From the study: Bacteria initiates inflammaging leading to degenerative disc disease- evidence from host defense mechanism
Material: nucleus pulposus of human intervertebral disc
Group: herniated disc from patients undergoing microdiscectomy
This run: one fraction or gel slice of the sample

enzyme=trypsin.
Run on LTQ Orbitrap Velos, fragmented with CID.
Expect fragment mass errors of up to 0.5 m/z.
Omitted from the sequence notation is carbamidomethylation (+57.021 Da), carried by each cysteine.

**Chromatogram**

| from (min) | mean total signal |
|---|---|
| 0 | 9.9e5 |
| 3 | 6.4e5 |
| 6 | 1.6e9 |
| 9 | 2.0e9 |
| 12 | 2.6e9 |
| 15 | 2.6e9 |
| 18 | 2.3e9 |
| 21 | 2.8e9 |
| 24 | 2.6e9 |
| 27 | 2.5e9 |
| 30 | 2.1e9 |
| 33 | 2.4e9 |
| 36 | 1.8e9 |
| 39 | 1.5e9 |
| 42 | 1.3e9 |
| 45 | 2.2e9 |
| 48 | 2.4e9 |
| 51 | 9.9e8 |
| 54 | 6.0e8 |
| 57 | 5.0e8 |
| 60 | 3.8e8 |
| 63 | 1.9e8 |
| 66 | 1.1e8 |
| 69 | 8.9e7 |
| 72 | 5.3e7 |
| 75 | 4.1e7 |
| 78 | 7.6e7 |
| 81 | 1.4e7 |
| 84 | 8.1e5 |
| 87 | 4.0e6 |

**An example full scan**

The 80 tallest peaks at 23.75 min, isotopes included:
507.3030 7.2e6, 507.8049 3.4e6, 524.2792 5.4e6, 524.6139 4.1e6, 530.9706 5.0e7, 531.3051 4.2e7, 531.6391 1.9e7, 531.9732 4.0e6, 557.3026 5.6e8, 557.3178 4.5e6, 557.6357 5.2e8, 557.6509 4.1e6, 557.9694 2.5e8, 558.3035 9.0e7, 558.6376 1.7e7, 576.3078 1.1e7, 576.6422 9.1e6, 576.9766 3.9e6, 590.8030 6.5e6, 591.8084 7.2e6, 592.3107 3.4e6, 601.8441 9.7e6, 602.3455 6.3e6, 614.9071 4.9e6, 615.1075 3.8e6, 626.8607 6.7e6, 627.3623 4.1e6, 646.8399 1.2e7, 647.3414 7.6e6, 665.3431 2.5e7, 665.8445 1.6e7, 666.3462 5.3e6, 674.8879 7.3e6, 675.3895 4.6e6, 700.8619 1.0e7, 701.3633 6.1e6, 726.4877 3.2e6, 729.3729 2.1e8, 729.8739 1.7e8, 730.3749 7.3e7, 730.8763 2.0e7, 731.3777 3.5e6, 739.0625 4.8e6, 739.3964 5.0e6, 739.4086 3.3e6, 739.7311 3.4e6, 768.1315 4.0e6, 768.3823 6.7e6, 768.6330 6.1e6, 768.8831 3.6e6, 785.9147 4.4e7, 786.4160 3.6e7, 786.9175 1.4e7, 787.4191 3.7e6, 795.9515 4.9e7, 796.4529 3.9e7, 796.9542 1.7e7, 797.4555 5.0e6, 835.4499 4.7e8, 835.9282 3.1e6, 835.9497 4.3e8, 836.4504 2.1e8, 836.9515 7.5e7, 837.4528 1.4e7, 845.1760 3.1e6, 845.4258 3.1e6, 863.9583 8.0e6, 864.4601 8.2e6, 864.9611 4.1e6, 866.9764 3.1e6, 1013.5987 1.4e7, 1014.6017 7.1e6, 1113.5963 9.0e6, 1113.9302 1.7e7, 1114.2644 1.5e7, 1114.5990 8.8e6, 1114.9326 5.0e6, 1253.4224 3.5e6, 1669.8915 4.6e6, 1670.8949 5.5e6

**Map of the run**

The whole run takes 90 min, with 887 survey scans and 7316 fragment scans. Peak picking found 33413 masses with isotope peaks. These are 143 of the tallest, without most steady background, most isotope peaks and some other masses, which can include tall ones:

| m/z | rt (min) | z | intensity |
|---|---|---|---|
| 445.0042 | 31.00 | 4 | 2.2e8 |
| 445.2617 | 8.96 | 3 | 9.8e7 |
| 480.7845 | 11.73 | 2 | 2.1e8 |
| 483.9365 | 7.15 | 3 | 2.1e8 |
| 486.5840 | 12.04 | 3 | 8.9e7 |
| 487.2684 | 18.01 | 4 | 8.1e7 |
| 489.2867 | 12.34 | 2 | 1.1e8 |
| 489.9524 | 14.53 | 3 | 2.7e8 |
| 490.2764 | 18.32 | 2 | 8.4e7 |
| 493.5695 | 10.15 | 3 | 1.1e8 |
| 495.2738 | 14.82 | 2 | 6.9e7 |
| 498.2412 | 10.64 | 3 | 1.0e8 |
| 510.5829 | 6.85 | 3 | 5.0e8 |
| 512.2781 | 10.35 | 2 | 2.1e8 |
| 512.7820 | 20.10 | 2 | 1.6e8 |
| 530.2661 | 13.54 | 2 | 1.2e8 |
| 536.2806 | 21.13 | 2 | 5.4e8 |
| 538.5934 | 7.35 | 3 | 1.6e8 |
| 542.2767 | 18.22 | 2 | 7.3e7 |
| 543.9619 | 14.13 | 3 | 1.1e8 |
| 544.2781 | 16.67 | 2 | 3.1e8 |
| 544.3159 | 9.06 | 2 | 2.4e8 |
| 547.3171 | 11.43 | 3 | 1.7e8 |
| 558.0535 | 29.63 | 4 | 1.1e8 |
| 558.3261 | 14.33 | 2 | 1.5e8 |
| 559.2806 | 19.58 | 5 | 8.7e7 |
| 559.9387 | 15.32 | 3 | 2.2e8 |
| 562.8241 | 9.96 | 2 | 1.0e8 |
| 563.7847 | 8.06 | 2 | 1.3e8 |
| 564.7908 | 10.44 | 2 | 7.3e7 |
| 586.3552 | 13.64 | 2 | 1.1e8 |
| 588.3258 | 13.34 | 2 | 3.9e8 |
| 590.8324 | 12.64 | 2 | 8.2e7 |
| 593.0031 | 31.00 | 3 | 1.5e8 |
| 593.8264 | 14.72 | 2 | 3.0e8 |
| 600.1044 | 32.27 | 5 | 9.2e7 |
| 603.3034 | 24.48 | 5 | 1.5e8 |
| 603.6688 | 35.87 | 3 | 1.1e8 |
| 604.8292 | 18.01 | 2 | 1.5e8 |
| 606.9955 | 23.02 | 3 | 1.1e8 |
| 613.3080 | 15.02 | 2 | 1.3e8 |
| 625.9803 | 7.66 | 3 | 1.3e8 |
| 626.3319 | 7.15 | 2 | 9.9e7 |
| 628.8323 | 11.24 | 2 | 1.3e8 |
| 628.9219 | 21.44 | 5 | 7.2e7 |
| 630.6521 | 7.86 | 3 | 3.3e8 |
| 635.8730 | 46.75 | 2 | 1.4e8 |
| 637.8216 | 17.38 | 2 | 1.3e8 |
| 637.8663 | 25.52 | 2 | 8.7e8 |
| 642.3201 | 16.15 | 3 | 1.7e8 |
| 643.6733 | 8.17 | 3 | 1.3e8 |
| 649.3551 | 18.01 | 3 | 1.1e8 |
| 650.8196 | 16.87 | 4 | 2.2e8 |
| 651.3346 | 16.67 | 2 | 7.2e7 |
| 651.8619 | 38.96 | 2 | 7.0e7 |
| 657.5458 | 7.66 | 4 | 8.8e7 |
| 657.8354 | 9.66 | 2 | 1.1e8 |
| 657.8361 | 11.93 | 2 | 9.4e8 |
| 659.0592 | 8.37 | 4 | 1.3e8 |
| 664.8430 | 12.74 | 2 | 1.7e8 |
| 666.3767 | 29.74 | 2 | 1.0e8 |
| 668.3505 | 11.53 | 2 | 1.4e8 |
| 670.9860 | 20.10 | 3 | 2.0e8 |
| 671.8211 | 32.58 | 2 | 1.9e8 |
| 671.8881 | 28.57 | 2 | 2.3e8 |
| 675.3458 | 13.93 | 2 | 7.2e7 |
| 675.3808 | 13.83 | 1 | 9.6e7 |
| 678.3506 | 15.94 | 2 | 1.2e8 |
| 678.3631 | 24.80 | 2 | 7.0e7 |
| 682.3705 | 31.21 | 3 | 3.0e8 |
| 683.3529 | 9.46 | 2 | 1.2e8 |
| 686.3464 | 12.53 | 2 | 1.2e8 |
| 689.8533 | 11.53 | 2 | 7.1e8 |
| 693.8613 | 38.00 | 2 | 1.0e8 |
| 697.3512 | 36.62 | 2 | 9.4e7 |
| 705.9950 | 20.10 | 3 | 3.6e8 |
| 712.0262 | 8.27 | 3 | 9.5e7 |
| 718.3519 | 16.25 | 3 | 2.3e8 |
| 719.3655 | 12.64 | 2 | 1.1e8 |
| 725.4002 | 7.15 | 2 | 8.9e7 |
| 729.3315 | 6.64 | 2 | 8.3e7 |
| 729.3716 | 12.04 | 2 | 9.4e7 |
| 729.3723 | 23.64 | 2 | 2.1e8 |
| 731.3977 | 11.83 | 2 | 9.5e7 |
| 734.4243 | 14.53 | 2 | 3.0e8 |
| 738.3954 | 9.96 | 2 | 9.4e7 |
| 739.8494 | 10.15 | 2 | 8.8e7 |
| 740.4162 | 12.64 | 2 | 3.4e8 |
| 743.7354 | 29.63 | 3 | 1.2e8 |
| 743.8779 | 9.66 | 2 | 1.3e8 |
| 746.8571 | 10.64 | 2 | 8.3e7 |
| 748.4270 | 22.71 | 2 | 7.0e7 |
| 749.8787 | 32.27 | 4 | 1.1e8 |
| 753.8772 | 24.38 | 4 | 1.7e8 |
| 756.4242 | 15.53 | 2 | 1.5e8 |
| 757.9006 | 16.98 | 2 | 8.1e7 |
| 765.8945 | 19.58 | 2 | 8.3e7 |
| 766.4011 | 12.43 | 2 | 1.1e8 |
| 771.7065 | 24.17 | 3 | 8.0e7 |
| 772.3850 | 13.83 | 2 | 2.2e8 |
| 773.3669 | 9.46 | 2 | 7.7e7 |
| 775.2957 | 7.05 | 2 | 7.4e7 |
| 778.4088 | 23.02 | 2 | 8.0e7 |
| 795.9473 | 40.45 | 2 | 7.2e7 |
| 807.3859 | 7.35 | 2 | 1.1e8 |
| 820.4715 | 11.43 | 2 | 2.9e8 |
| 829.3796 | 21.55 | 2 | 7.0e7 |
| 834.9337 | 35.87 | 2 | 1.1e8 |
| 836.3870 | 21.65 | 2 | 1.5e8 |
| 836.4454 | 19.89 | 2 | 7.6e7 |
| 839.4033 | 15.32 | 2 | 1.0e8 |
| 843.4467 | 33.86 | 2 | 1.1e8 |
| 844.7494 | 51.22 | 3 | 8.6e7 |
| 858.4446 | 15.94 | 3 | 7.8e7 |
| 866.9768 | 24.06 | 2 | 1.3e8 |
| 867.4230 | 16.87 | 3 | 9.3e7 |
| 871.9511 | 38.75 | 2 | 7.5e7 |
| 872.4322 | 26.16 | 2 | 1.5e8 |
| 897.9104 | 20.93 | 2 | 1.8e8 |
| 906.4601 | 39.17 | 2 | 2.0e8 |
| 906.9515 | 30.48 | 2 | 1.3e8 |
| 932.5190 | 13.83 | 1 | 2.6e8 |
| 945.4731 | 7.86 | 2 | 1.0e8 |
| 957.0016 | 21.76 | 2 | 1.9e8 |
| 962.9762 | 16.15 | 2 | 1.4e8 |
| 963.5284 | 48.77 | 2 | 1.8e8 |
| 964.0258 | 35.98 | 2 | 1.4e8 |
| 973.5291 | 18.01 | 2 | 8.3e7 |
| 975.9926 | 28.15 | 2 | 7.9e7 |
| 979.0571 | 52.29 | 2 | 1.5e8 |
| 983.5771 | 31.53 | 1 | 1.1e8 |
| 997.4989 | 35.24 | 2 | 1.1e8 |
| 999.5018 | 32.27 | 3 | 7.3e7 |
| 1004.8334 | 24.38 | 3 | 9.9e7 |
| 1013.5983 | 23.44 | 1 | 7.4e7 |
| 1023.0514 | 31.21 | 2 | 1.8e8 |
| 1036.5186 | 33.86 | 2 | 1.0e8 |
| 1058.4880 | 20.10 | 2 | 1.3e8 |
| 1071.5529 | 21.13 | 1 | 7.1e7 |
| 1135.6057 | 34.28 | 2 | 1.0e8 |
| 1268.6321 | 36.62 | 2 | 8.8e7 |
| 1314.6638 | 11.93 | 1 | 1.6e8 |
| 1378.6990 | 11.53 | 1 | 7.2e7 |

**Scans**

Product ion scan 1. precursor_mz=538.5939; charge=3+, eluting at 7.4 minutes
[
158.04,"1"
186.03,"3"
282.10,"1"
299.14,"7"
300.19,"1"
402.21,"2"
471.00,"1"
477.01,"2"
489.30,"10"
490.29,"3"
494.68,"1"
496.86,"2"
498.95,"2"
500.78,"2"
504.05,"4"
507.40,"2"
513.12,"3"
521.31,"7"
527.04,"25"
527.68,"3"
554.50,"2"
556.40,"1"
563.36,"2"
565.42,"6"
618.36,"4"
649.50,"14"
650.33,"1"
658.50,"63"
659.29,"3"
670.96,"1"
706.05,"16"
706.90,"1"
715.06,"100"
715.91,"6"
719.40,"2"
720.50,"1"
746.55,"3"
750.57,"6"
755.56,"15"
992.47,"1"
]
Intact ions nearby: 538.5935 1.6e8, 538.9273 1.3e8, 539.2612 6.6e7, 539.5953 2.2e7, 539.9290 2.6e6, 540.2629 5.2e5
Top hit: NALWHTGDTESQVR (confident)
From: Cartilage oligomeric matrix protein (COMP, P49747)
Fragment annotation:
* 489.30 = y4
* 618.36 = y5
* 719.40 = y6
* 992.47 = y9
* 565.42 = y10++
* 658.50 = y11++
* 715.06 = y12++
* 750.57 = y13++
* 186.03 = b2
* 299.14 = b3
* 563.36 = b10++
* 649.50 = y11-H2O++
* 706.05 = y12-H2O++
* 554.50 = b10-H2O++
* 490.29 = y4 isotope

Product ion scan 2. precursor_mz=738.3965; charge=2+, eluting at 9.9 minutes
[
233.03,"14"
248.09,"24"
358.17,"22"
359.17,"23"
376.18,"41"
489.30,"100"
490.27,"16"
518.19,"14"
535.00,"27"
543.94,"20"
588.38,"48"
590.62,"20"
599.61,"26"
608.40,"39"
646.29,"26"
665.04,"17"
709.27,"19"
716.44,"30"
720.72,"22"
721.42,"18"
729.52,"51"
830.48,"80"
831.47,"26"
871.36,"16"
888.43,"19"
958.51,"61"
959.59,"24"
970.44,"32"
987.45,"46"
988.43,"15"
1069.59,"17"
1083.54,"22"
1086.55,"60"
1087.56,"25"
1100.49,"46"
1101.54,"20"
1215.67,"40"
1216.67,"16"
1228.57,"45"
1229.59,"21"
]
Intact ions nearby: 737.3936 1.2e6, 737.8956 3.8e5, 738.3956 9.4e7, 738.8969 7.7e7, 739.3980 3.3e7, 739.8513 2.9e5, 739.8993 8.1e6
Top hit: FLEQQNQVLQTK (confident)
From: Keratin, type II cytoskeletal 1 (KRT1, P04264) (or a close relative), a common contaminant
Fragment annotation:
* 248.09 = y2
* 376.18 = y3
* 489.30 = y4
* 588.38 = y5
* 716.44 = y6
* 830.48 = y7
* 958.51 = y8
* 1086.55 = y9
* 543.94 = y9++
* 1215.67 = y10
* 608.40 = y10++
* 665.04 = y11++
* 518.19 = b4
* 646.29 = b5
* 888.43 = b7
* 987.45 = b8
* 1100.49 = b9
* 1228.57 = b10
* 358.17 = y3-H2O
* 1069.59 = y9-NH3
* 535.00 = y9-H2O++
* 871.36 = b7-NH3
* 970.44 = b8-NH3
* 1083.54 = b9-NH3
* 233.03 = a2
* 359.17 = y3-NH3 or y6++
* 729.52 = prec-H2O++
* 831.47 = y7 isotope
* 959.59 = y8 isotope
* 988.43 = b8 isotope
* 1087.56 = y9 isotope
* 1101.54 = b9 isotope
* 1216.67 = y10 isotope
* 1229.59 = b10 isotope

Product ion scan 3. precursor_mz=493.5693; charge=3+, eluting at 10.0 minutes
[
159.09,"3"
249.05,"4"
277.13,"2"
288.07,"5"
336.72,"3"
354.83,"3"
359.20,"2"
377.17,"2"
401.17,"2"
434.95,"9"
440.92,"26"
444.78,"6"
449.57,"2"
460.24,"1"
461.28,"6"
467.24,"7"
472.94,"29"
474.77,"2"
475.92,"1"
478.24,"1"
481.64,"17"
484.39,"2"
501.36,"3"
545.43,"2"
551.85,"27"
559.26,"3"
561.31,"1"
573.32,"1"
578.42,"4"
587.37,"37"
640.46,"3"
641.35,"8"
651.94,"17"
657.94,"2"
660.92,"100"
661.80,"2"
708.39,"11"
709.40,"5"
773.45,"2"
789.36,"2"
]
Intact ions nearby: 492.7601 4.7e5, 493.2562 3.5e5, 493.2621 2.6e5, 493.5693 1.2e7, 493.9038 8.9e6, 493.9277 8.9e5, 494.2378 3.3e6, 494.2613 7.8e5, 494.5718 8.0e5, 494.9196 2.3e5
Top hit: GTFATLSELHCDK (confident)
From: Hemoglobin subunit beta (HBB, P68871) (or a close relative)
Fragment annotation:
* 559.26 = y4
* 336.72 = y5++
* 444.78 = y7++
* 501.36 = y8++
* 551.85 = y9++
* 587.37 = y10++
* 660.92 = y11++
* 440.92 = y11+++
* 474.77 = y12+++
* 159.09 = b2
* 377.17 = b4
* 578.42 = y10-H2O++
* 651.94 = y11-H2O++
* 288.07 = b3-H2O

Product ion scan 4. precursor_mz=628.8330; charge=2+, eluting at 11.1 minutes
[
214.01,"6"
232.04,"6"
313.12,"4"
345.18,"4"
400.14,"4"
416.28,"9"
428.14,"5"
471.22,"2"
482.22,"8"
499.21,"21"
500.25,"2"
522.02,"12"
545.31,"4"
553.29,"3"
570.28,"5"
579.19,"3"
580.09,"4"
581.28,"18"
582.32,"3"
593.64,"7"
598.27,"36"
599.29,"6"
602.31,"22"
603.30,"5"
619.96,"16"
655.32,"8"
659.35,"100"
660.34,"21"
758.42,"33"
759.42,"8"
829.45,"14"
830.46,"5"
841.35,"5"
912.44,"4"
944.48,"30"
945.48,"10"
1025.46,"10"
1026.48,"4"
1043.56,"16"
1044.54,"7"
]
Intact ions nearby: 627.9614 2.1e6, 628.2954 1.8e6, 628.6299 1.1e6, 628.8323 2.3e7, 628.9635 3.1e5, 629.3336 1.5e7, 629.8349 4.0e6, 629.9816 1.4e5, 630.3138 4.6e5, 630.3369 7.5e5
Top hit: VNVDAVGGEALGR (confident)
From: Hemoglobin subunit delta (HBD, P02042) (or a close relative)
Fragment annotation:
* 232.04 = y2
* 345.18 = y3
* 416.28 = y4
* 545.31 = y5
* 602.31 = y6
* 659.35 = y7
* 758.42 = y8
* 829.45 = y9
* 944.48 = y10
* 1043.56 = y11
* 579.19 = y12++
* 214.01 = b2
* 313.12 = b3
* 428.14 = b4
* 499.21 = b5
* 598.27 = b6
* 655.32 = b7
* 841.35 = b9
* 912.44 = b10
* 1025.46 = b11
* 482.22 = b5-NH3
* 581.28 = b6-NH3
* 400.14 = a4
* 471.22 = a5
* 619.96 = prec-H2O++
* 500.25 = b5 isotope
* 582.32 = b6-NH3 isotope
* 599.29 = b6 isotope
* 603.30 = y6 isotope
* 660.34 = y7 isotope
* 759.42 = y8 isotope
* 830.46 = y9 isotope
* 945.48 = y10 isotope
* 1044.54 = y11 isotope

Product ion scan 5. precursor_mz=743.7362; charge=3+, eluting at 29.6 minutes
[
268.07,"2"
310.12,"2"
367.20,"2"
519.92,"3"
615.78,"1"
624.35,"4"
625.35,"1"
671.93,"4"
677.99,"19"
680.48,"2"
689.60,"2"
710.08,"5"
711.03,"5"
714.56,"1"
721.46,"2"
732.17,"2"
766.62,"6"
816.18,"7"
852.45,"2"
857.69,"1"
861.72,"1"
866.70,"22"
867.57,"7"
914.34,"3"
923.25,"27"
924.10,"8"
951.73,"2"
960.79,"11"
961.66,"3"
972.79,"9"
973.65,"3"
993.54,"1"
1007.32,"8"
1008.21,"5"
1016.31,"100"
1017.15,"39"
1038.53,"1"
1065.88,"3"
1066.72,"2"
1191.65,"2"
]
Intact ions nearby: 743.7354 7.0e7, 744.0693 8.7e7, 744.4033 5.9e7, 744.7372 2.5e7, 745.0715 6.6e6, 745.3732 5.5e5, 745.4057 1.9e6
Top hit: VVSVLTVLHQDWLN[+0.9840]GKEYK (fairly confident)
From: Immunoglobulin gamma-1 heavy chain (P0DOX5) (or a close relative)
Fragment annotation:
* 310.12 = y2
* 624.35 = y5
* 519.92 = y8++
* 710.08 = y11++
* 766.62 = y12++
* 816.18 = y13++
* 866.70 = y14++
* 923.25 = y15++
* 972.79 = y16++
* 1016.31 = y17++
* 677.99 = y17+++
* 1065.88 = y18++
* 711.03 = y18+++
* 1191.65 = b11
* 689.60 = b12++
* 960.79 = b17++
* 1007.32 = y17-H2O++
* 625.35 = y5 isotope

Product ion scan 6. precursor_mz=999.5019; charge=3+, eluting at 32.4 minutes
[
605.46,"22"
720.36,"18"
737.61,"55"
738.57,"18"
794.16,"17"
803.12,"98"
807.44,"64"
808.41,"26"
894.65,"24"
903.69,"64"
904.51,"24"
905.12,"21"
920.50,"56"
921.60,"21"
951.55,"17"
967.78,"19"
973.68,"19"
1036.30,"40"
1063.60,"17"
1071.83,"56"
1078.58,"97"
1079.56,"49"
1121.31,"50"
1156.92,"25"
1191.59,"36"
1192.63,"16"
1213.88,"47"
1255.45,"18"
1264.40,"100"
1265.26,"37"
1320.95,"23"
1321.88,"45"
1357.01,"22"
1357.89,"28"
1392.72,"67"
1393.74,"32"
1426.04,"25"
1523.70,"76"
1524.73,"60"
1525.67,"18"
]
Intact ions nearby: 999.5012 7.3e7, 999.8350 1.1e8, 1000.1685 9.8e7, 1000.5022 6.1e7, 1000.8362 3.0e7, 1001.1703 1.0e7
Top hit: VADALTNAVAHVDDMPNALSALSDLHAHK (confident)
From: Hemoglobin subunit alpha (HBA1, P69905) (or a close relative)
Fragment annotation:
* 605.46 = y5
* 720.36 = y6
* 807.44 = y7
* 920.50 = y8
* 1078.58 = y10
* 1191.59 = y11
* 737.61 = y14++
* 803.12 = y15++
* 967.78 = y18++
* 1036.30 = y19++
* 1071.83 = y20++
* 1121.31 = y21++
* 1156.92 = y22++
* 1213.88 = y23++
* 1264.40 = y24++
* 1320.95 = y25++
* 1063.60 = b11
* 1392.72 = b14
* 1523.70 = b15
* 903.69 = b18++
* 1321.88 = b26++
* 1357.01 = b27++
* 1426.04 = b28++
* 794.16 = y15-H2O++
* 894.65 = b18-H2O++
* 808.41 = y7 isotope
* 921.60 = y8 isotope
* 1079.56 = y10 isotope
* 1192.63 = y11 isotope
* 1393.74 = b14 isotope
* 1524.73 = b15 isotope

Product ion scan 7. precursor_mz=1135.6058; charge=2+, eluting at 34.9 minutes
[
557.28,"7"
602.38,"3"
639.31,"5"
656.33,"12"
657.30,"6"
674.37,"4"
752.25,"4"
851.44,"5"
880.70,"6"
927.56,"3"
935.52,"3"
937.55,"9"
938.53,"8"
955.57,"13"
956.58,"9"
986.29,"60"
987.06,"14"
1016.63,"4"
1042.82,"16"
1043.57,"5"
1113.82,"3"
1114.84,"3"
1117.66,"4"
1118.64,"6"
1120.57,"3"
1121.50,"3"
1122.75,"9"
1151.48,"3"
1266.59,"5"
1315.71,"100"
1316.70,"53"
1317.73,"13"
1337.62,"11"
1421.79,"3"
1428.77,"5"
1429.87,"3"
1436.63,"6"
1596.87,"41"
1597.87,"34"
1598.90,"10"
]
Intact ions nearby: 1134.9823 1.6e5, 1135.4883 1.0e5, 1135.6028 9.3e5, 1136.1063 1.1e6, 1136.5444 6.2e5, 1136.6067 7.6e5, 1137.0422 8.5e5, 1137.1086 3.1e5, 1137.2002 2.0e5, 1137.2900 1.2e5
Top hit: VSLPNYPAIPSDATLEVQSLR (fairly confident)
From: Aggrecan core protein (ACAN, P16112)
Fragment annotation:
* 602.38 = y5
* 1016.63 = y9
* 1315.71 = y12
* 1428.77 = y13
* 1596.87 = y15
* 880.70 = y16++
* 986.29 = y18++
* 1042.82 = y19++
* 674.37 = b6
* 955.57 = b9
* 656.33 = b6-H2O
* 1122.75 = b11-NH3
* 937.55 = b9-H2O or y17++
* 956.58 = b9 isotope
* 1316.70 = y12 isotope
* 1429.87 = y13 isotope
* 1597.87 = y15 isotope

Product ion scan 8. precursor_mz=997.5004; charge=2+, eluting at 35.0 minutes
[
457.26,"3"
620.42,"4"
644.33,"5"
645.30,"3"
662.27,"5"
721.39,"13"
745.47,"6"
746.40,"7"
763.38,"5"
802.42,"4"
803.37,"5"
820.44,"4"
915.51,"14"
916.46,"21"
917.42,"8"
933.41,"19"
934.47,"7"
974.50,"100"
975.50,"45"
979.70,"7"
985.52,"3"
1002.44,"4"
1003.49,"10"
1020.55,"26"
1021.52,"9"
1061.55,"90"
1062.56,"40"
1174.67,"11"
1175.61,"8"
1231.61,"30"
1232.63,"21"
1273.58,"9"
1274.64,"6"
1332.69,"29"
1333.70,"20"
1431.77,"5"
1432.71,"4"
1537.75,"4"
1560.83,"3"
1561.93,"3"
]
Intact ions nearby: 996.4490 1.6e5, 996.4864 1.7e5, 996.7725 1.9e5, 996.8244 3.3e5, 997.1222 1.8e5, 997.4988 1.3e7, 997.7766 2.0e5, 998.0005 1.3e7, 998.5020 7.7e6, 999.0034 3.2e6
Top hit: NTFAEVTGLSPGVTYYFK (confident)
From: Fibronectin (FN1, P02751)
Fragment annotation:
* 457.26 = y3
* 620.42 = y4
* 721.39 = y5
* 974.50 = y8
* 1061.55 = y9
* 1231.61 = y11
* 1332.69 = y12
* 1431.77 = y13
* 1560.83 = y14
* 662.27 = b6
* 763.38 = b7
* 933.41 = b9
* 1020.55 = b10
* 1273.58 = b13
* 1537.75 = b15
* 644.33 = b6-H2O
* 745.47 = b7-H2O
* 746.40 = b7-NH3
* 915.51 = b9-H2O
* 916.46 = b9-NH3
* 1002.44 = b10-H2O
* 1003.49 = b10-NH3
* 1174.67 = y10 or b12
* 917.42 = b9-NH3 isotope
* 934.47 = b9 isotope
* 975.50 = y8 isotope
* 1021.52 = b10 isotope
* 1062.56 = y9 isotope
* 1232.63 = y11 isotope
* 1274.64 = b13 isotope
* 1333.70 = y12 isotope
* 1432.71 = y13 isotope
* 1561.93 = y14 isotope

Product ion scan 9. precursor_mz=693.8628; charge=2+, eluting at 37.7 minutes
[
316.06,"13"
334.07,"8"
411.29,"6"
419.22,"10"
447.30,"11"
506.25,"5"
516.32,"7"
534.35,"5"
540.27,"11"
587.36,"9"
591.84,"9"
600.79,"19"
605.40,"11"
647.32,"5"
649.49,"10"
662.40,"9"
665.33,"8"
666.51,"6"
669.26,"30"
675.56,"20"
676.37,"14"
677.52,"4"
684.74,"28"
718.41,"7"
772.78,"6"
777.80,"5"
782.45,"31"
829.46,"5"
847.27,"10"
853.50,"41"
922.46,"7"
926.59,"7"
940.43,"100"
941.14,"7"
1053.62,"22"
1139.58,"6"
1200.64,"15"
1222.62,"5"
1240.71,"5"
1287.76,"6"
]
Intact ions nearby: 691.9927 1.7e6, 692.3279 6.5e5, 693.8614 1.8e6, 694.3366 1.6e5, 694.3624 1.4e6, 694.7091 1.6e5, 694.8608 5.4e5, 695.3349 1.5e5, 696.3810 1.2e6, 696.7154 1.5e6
Top hit: VSFLSALEEYTK (confident)
From: Apolipoprotein A-I (APOA1, P02647)
Fragment annotation:
* 411.29 = y3
* 540.27 = y4
* 669.26 = y5
* 782.45 = y6
* 853.50 = y7
* 940.43 = y8
* 1053.62 = y9
* 1200.64 = y10
* 600.79 = y10++
* 1287.76 = y11
* 334.07 = b3
* 447.30 = b4
* 534.35 = b5
* 605.40 = b6
* 718.41 = b7
* 1139.58 = b10
* 1240.71 = b11
* 922.46 = y8-H2O
* 591.84 = y10-H2O++
* 316.06 = b3-H2O
* 516.32 = b5-H2O
* 587.36 = b6-H2O
* 829.46 = b8-H2O
* 1222.62 = b11-H2O
* 419.22 = a4
* 506.25 = a5
* 684.74 = prec-H2O++

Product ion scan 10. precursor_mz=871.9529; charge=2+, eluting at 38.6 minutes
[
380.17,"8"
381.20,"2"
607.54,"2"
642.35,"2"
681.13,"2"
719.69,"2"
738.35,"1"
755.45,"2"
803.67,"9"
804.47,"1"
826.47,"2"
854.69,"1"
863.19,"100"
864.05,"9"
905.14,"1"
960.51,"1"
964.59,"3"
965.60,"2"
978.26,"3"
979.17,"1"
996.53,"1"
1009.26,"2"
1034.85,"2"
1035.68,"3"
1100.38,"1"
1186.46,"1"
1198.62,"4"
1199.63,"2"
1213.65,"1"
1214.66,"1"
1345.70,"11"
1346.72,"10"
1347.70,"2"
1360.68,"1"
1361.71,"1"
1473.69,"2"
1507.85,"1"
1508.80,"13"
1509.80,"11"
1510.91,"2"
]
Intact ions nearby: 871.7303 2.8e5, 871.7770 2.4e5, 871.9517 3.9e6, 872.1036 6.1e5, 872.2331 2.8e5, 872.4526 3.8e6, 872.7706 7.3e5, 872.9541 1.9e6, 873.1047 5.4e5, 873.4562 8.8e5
Top hit: HPYFYAPELLFFAK (confident)
From: Albumin (ALB, P02768)
Fragment annotation:
* 964.59 = y8
* 1035.68 = y9
* 1198.62 = y10
* 1345.70 = y11
* 1508.80 = y12
* 803.67 = y13++
* 380.17 = b3-H2O
* 1213.65 = b10-H2O
* 1360.68 = b11-H2O
* 863.19 = prec-H2O++
* 381.20 = b3-H2O isotope
* 965.60 = y8 isotope
* 1199.63 = y10 isotope
* 1346.72 = y11 isotope
* 1361.71 = b11-H2O isotope
* 1509.80 = y12 isotope

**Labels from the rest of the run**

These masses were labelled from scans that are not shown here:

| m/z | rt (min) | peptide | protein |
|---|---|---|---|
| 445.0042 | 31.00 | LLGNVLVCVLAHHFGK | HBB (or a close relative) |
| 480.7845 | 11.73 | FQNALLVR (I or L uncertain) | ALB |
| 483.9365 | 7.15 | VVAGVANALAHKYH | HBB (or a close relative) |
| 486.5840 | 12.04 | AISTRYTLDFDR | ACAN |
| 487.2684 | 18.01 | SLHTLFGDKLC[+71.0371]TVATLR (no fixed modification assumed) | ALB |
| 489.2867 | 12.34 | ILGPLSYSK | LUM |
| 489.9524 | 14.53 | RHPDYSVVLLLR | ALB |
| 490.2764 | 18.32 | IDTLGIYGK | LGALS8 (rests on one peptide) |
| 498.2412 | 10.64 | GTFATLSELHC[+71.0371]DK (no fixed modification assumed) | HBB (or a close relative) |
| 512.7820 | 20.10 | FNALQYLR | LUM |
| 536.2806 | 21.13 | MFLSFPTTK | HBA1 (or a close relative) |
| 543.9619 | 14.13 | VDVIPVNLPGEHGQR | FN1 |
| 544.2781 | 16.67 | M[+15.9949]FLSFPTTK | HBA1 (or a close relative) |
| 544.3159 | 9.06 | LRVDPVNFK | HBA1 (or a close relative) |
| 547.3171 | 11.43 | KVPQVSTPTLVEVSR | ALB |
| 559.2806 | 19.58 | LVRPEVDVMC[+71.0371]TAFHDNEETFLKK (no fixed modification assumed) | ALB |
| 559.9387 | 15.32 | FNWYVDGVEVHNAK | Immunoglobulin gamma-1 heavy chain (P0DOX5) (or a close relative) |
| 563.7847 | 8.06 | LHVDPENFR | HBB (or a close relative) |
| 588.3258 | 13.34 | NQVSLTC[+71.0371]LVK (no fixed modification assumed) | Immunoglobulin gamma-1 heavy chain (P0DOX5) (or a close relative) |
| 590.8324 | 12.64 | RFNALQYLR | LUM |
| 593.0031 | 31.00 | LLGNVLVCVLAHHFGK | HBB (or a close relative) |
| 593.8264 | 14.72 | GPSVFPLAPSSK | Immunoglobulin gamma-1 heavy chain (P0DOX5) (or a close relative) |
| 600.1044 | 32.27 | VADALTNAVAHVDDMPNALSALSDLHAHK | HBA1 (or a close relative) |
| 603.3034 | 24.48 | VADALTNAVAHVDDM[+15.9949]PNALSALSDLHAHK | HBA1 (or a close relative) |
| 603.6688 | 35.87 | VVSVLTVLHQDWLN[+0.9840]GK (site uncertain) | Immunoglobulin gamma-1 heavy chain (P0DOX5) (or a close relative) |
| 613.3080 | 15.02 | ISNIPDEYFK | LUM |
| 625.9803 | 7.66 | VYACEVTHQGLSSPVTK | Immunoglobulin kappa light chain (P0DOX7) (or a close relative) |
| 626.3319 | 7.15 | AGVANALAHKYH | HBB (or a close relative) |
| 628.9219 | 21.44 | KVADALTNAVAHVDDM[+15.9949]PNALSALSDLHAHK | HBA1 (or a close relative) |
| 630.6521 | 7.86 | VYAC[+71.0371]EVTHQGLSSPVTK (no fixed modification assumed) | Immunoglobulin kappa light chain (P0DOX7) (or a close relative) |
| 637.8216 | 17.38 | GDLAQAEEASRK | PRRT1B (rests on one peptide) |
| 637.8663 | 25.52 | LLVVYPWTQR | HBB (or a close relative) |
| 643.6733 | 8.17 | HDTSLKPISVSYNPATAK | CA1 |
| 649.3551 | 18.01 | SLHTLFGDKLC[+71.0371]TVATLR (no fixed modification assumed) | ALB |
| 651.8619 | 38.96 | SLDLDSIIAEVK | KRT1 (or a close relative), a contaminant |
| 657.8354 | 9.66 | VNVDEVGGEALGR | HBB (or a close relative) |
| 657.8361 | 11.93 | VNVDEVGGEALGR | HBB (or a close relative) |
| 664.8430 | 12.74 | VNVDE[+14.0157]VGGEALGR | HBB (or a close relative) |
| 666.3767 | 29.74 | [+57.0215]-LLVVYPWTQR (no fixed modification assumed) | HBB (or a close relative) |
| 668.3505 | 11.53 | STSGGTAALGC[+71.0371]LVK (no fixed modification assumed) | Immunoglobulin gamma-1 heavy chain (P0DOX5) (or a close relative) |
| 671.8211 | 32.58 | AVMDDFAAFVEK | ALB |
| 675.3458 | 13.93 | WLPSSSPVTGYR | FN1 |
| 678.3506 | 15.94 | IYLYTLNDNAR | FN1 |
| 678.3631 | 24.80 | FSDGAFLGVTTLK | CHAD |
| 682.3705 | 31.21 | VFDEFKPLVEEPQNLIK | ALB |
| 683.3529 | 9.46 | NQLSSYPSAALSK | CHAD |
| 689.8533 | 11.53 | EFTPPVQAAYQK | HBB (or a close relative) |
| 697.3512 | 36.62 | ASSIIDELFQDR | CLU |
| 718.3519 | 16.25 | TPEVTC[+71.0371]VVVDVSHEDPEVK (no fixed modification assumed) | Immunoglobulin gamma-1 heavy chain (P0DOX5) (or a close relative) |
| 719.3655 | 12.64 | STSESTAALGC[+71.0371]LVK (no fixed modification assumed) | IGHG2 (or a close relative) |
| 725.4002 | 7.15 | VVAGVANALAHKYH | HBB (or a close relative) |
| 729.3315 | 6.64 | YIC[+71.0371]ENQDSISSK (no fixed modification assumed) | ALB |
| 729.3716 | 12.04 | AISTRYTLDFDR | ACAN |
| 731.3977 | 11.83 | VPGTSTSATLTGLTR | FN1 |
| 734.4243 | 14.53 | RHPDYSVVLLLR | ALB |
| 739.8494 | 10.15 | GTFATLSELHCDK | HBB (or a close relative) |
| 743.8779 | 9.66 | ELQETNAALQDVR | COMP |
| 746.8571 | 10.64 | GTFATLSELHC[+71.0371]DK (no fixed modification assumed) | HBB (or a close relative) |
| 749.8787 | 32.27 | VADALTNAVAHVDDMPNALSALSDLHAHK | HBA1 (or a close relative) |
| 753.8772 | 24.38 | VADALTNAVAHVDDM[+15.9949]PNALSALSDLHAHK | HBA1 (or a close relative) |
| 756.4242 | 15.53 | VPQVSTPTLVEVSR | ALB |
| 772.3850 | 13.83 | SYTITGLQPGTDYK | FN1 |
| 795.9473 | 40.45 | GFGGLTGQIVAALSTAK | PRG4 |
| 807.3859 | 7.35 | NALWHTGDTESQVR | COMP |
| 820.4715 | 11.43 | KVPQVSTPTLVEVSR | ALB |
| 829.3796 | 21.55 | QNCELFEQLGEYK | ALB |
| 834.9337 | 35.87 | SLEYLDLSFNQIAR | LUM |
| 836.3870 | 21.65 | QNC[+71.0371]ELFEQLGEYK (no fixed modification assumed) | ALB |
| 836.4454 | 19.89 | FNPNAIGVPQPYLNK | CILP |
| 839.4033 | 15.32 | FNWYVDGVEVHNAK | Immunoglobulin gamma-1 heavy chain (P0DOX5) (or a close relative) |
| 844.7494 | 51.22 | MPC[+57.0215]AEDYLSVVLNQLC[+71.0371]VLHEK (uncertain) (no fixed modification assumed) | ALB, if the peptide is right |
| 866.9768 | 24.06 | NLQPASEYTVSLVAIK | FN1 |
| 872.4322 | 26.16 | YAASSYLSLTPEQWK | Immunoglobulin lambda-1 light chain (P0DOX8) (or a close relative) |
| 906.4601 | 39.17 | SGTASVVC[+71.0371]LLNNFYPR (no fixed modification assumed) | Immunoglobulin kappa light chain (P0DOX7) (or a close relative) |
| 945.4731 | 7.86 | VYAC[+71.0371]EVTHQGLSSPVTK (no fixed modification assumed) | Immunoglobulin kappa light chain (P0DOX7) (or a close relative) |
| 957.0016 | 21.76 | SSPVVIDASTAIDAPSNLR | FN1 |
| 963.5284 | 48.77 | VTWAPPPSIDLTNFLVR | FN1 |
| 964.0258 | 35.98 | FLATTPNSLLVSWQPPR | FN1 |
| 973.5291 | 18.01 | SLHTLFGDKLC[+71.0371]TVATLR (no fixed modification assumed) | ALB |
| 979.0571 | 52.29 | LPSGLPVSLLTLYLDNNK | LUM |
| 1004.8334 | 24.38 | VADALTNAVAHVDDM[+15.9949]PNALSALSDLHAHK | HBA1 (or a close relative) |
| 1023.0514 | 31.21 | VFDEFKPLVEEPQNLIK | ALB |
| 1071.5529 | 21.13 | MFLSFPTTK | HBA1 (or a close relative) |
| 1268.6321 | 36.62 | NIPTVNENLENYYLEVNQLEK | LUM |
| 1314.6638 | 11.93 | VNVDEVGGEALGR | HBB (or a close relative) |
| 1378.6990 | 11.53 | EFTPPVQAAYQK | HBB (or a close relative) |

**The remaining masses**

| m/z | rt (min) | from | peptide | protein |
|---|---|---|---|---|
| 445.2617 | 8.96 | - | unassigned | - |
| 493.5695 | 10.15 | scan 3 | GTFATLSELHCDK | HBB (or a close relative) |
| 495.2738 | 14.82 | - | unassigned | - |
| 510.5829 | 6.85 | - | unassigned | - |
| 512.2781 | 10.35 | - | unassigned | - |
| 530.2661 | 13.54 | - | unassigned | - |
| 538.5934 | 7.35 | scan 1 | NALWHTGDTESQVR | COMP |
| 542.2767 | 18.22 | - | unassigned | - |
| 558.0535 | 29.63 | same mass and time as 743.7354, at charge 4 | VVSVLTVLHQDWLN[+0.9840]GKEYK | Immunoglobulin gamma-1 heavy chain (P0DOX5) (or a close relative) |
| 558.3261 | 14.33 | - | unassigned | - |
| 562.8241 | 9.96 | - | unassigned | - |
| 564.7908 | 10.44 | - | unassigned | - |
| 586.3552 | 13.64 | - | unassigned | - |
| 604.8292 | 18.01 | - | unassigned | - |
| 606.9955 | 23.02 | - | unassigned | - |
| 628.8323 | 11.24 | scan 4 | VNVDAVGGEALGR | HBD (or a close relative) |
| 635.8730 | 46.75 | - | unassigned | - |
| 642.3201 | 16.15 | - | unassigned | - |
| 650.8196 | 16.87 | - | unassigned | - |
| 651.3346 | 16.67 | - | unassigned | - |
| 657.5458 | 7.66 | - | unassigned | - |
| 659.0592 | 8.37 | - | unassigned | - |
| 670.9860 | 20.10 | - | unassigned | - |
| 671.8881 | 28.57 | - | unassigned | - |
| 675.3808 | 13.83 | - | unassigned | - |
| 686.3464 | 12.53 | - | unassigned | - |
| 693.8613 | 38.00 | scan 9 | VSFLSALEEYTK | APOA1 |
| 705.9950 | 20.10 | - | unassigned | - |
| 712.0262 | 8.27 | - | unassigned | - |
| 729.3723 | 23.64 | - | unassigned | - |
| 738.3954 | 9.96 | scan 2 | FLEQQNQVLQTK | KRT1 (or a close relative), a contaminant |
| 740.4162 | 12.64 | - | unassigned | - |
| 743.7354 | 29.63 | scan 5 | VVSVLTVLHQDWLN[+0.9840]GKEYK | Immunoglobulin gamma-1 heavy chain (P0DOX5) (or a close relative) |
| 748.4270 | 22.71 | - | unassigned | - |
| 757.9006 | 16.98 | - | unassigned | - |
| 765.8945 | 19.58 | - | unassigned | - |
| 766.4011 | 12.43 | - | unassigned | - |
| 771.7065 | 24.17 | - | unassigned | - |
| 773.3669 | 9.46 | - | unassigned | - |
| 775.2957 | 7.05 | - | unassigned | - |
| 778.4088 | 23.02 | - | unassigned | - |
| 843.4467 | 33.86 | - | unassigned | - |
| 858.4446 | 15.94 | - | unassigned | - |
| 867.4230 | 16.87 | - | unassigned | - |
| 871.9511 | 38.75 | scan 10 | HPYFYAPELLFFAK | ALB |
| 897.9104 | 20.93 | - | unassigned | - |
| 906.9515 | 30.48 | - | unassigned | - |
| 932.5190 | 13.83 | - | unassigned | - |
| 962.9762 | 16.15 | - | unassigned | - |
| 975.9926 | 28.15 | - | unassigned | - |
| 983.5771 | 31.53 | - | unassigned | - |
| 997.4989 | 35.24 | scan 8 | NTFAEVTGLSPGVTYYFK | FN1 |
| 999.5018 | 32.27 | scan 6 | VADALTNAVAHVDDMPNALSALSDLHAHK | HBA1 (or a close relative) |
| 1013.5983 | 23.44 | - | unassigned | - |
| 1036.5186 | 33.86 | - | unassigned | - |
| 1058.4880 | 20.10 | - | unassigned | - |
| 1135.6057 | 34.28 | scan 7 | VSLPNYPAIPSDATLEVQSLR | ACAN |

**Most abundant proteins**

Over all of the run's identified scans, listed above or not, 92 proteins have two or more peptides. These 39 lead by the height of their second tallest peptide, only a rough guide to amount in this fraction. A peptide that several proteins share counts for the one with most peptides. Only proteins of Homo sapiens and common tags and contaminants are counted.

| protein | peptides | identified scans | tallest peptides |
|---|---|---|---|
| Hemoglobin subunit beta (HBB, P68871) | 29 | 157 | 9.4e8 8.7e8 7.1e8 |
| Hemoglobin subunit alpha (HBA1, P69905) | 17 | 185 | 6.2e8 5.4e8 3.5e8 |
| Albumin (ALB, P02768) | 39 | 220 | 5.0e8 3.3e8 3.0e8 |
| Immunoglobulin gamma-1 heavy chain (P0DOX5) (or a close relative) | 16 | 62 | 3.9e8 3.0e8 2.3e8 |
| Immunoglobulin kappa light chain (P0DOX7) | 11 | 54 | 3.3e8 2.0e8 1.9e8 |
| Fibronectin (FN1, P02751) | 69 | 286 | 2.2e8 1.9e8 1.8e8 |
| Lumican (LUM, P51884) | 16 | 59 | 1.6e8 1.5e8 1.3e8 |
| Cartilage oligomeric matrix protein (COMP, P49747) | 18 | 232 | 1.6e8 1.3e8 6.5e7 |
| Carbonic anhydrase 1 (CA1, P00915) | 11 | 26 | 1.6e8 1.3e8 4.8e7 |
| Aggrecan core protein (ACAN, P16112) | 18 | 44 | 1.0e8 9.4e7 4.5e7 |
| Chondroadherin (CHAD, O15335) | 12 | 35 | 1.2e8 7.0e7 5.4e7 |
| Keratin, type II cytoskeletal 1 (KRT1, P04264), a common contaminant | 24 | 32 | 9.4e7 7.0e7 2.9e7 |
| Prolargin (PRELP, P51888) | 13 | 36 | 6.4e7 6.4e7 4.9e7 |
| Apolipoprotein A-I (APOA1, P02647) | 19 | 29 | 1.0e8 6.4e7 6.4e7 |
| Cartilage intermediate layer protein 1 (CILP, O75339) | 13 | 37 | 7.6e7 5.9e7 3.4e7 |
| Hemoglobin subunit delta (HBD, P02042) | 6 | 12 | 1.3e8 5.9e7 4.6e7 |
| Serotransferrin (TF, P02787) | 33 | 71 | 6.0e7 5.6e7 4.9e7 |
| Proteoglycan 4 (PRG4, Q92954) | 13 | 27 | 7.2e7 5.6e7 3.9e7 |
| Decorin (DCN, P07585) | 15 | 30 | 1.5e8 4.8e7 3.5e7 |
| Clusterin (CLU, P10909) | 9 | 14 | 9.4e7 4.7e7 3.5e7 |
| Mimecan (OGN, P20774) | 9 | 39 | 5.3e7 4.2e7 4.0e7 |
| Alpha-1-antitrypsin (SERPINA1, P01009) | 11 | 22 | 4.6e7 3.9e7 3.9e7 |
| Keratin, type II cytoskeletal 2 epidermal (KRT2, P35908), a common contaminant | 13 | 17 | 4.3e7 3.9e7 9.8e6 |
| Lactadherin (MFGE8, Q08431) | 9 | 12 | 6.1e7 3.6e7 2.9e7 |
| Biglycan (BGN, P21810) | 11 | 16 | 6.7e7 3.4e7 3.1e7 |
| Keratin, type I cytoskeletal 10 (KRT10, P13645), a common contaminant | 18 | 39 | 4.6e7 3.3e7 2.7e7 |
| Immunoglobulin heavy constant alpha 1 (IGHA1, P01876) | 6 | 11 | 4.3e7 3.2e7 1.9e7 |
| Peroxiredoxin-2 (PRDX2, P32119) | 7 | 8 | 3.3e7 3.2e7 3.2e7 |
| Fibromodulin (FMOD, Q06828) | 4 | 10 | 3.2e7 3.0e7 2.0e7 |
| Collagen alpha-1(II) chain (COL2A1, P02458) | 5 | 8 | 2.9e7 2.7e7 1.0e7 |
| Immunoglobulin heavy constant gamma 3 (IGHG3, P01860) | 5 | 26 | 2.2e7 2.1e7 1.1e7 |
| Immunoglobulin heavy constant gamma 2 (IGHG2, P01859) | 4 | 16 | 1.1e8 2.0e7 1.7e7 |
| Extracellular superoxide dismutase [Cu-Zn] (SOD3, P08294) | 3 | 3 | 2.3e7 1.8e7 7.5e6 |
| Immunoglobulin lambda-1 light chain (P0DOX8) (or a close relative) | 3 | 20 | 1.5e8 1.7e7 8.5e6 |
| Glyceraldehyde-3-phosphate dehydrogenase (GAPDH, P04406) | 5 | 11 | 1.9e7 1.7e7 1.4e7 |
| Carbonic anhydrase 2 (CA2, P00918) | 5 | 7 | 3.0e7 1.7e7 1.5e7 |
| Immunoglobulin kappa variable 3D-11 (IGKV3D-11, A0A0A0MRZ8) (or a close relative) | 3 | 3 | 4.1e7 1.6e7 6.2e6 |
| Keratin, type I cytoskeletal 9 (KRT9, P35527), a common contaminant | 13 | 15 | 1.9e7 1.2e7 7.3e6 |
| Fibroblast growth factor-binding protein 2 (FGFBP2, Q9BYJ0) | 3 | 4 | 2.5e7 1.2e7 8.5e6 |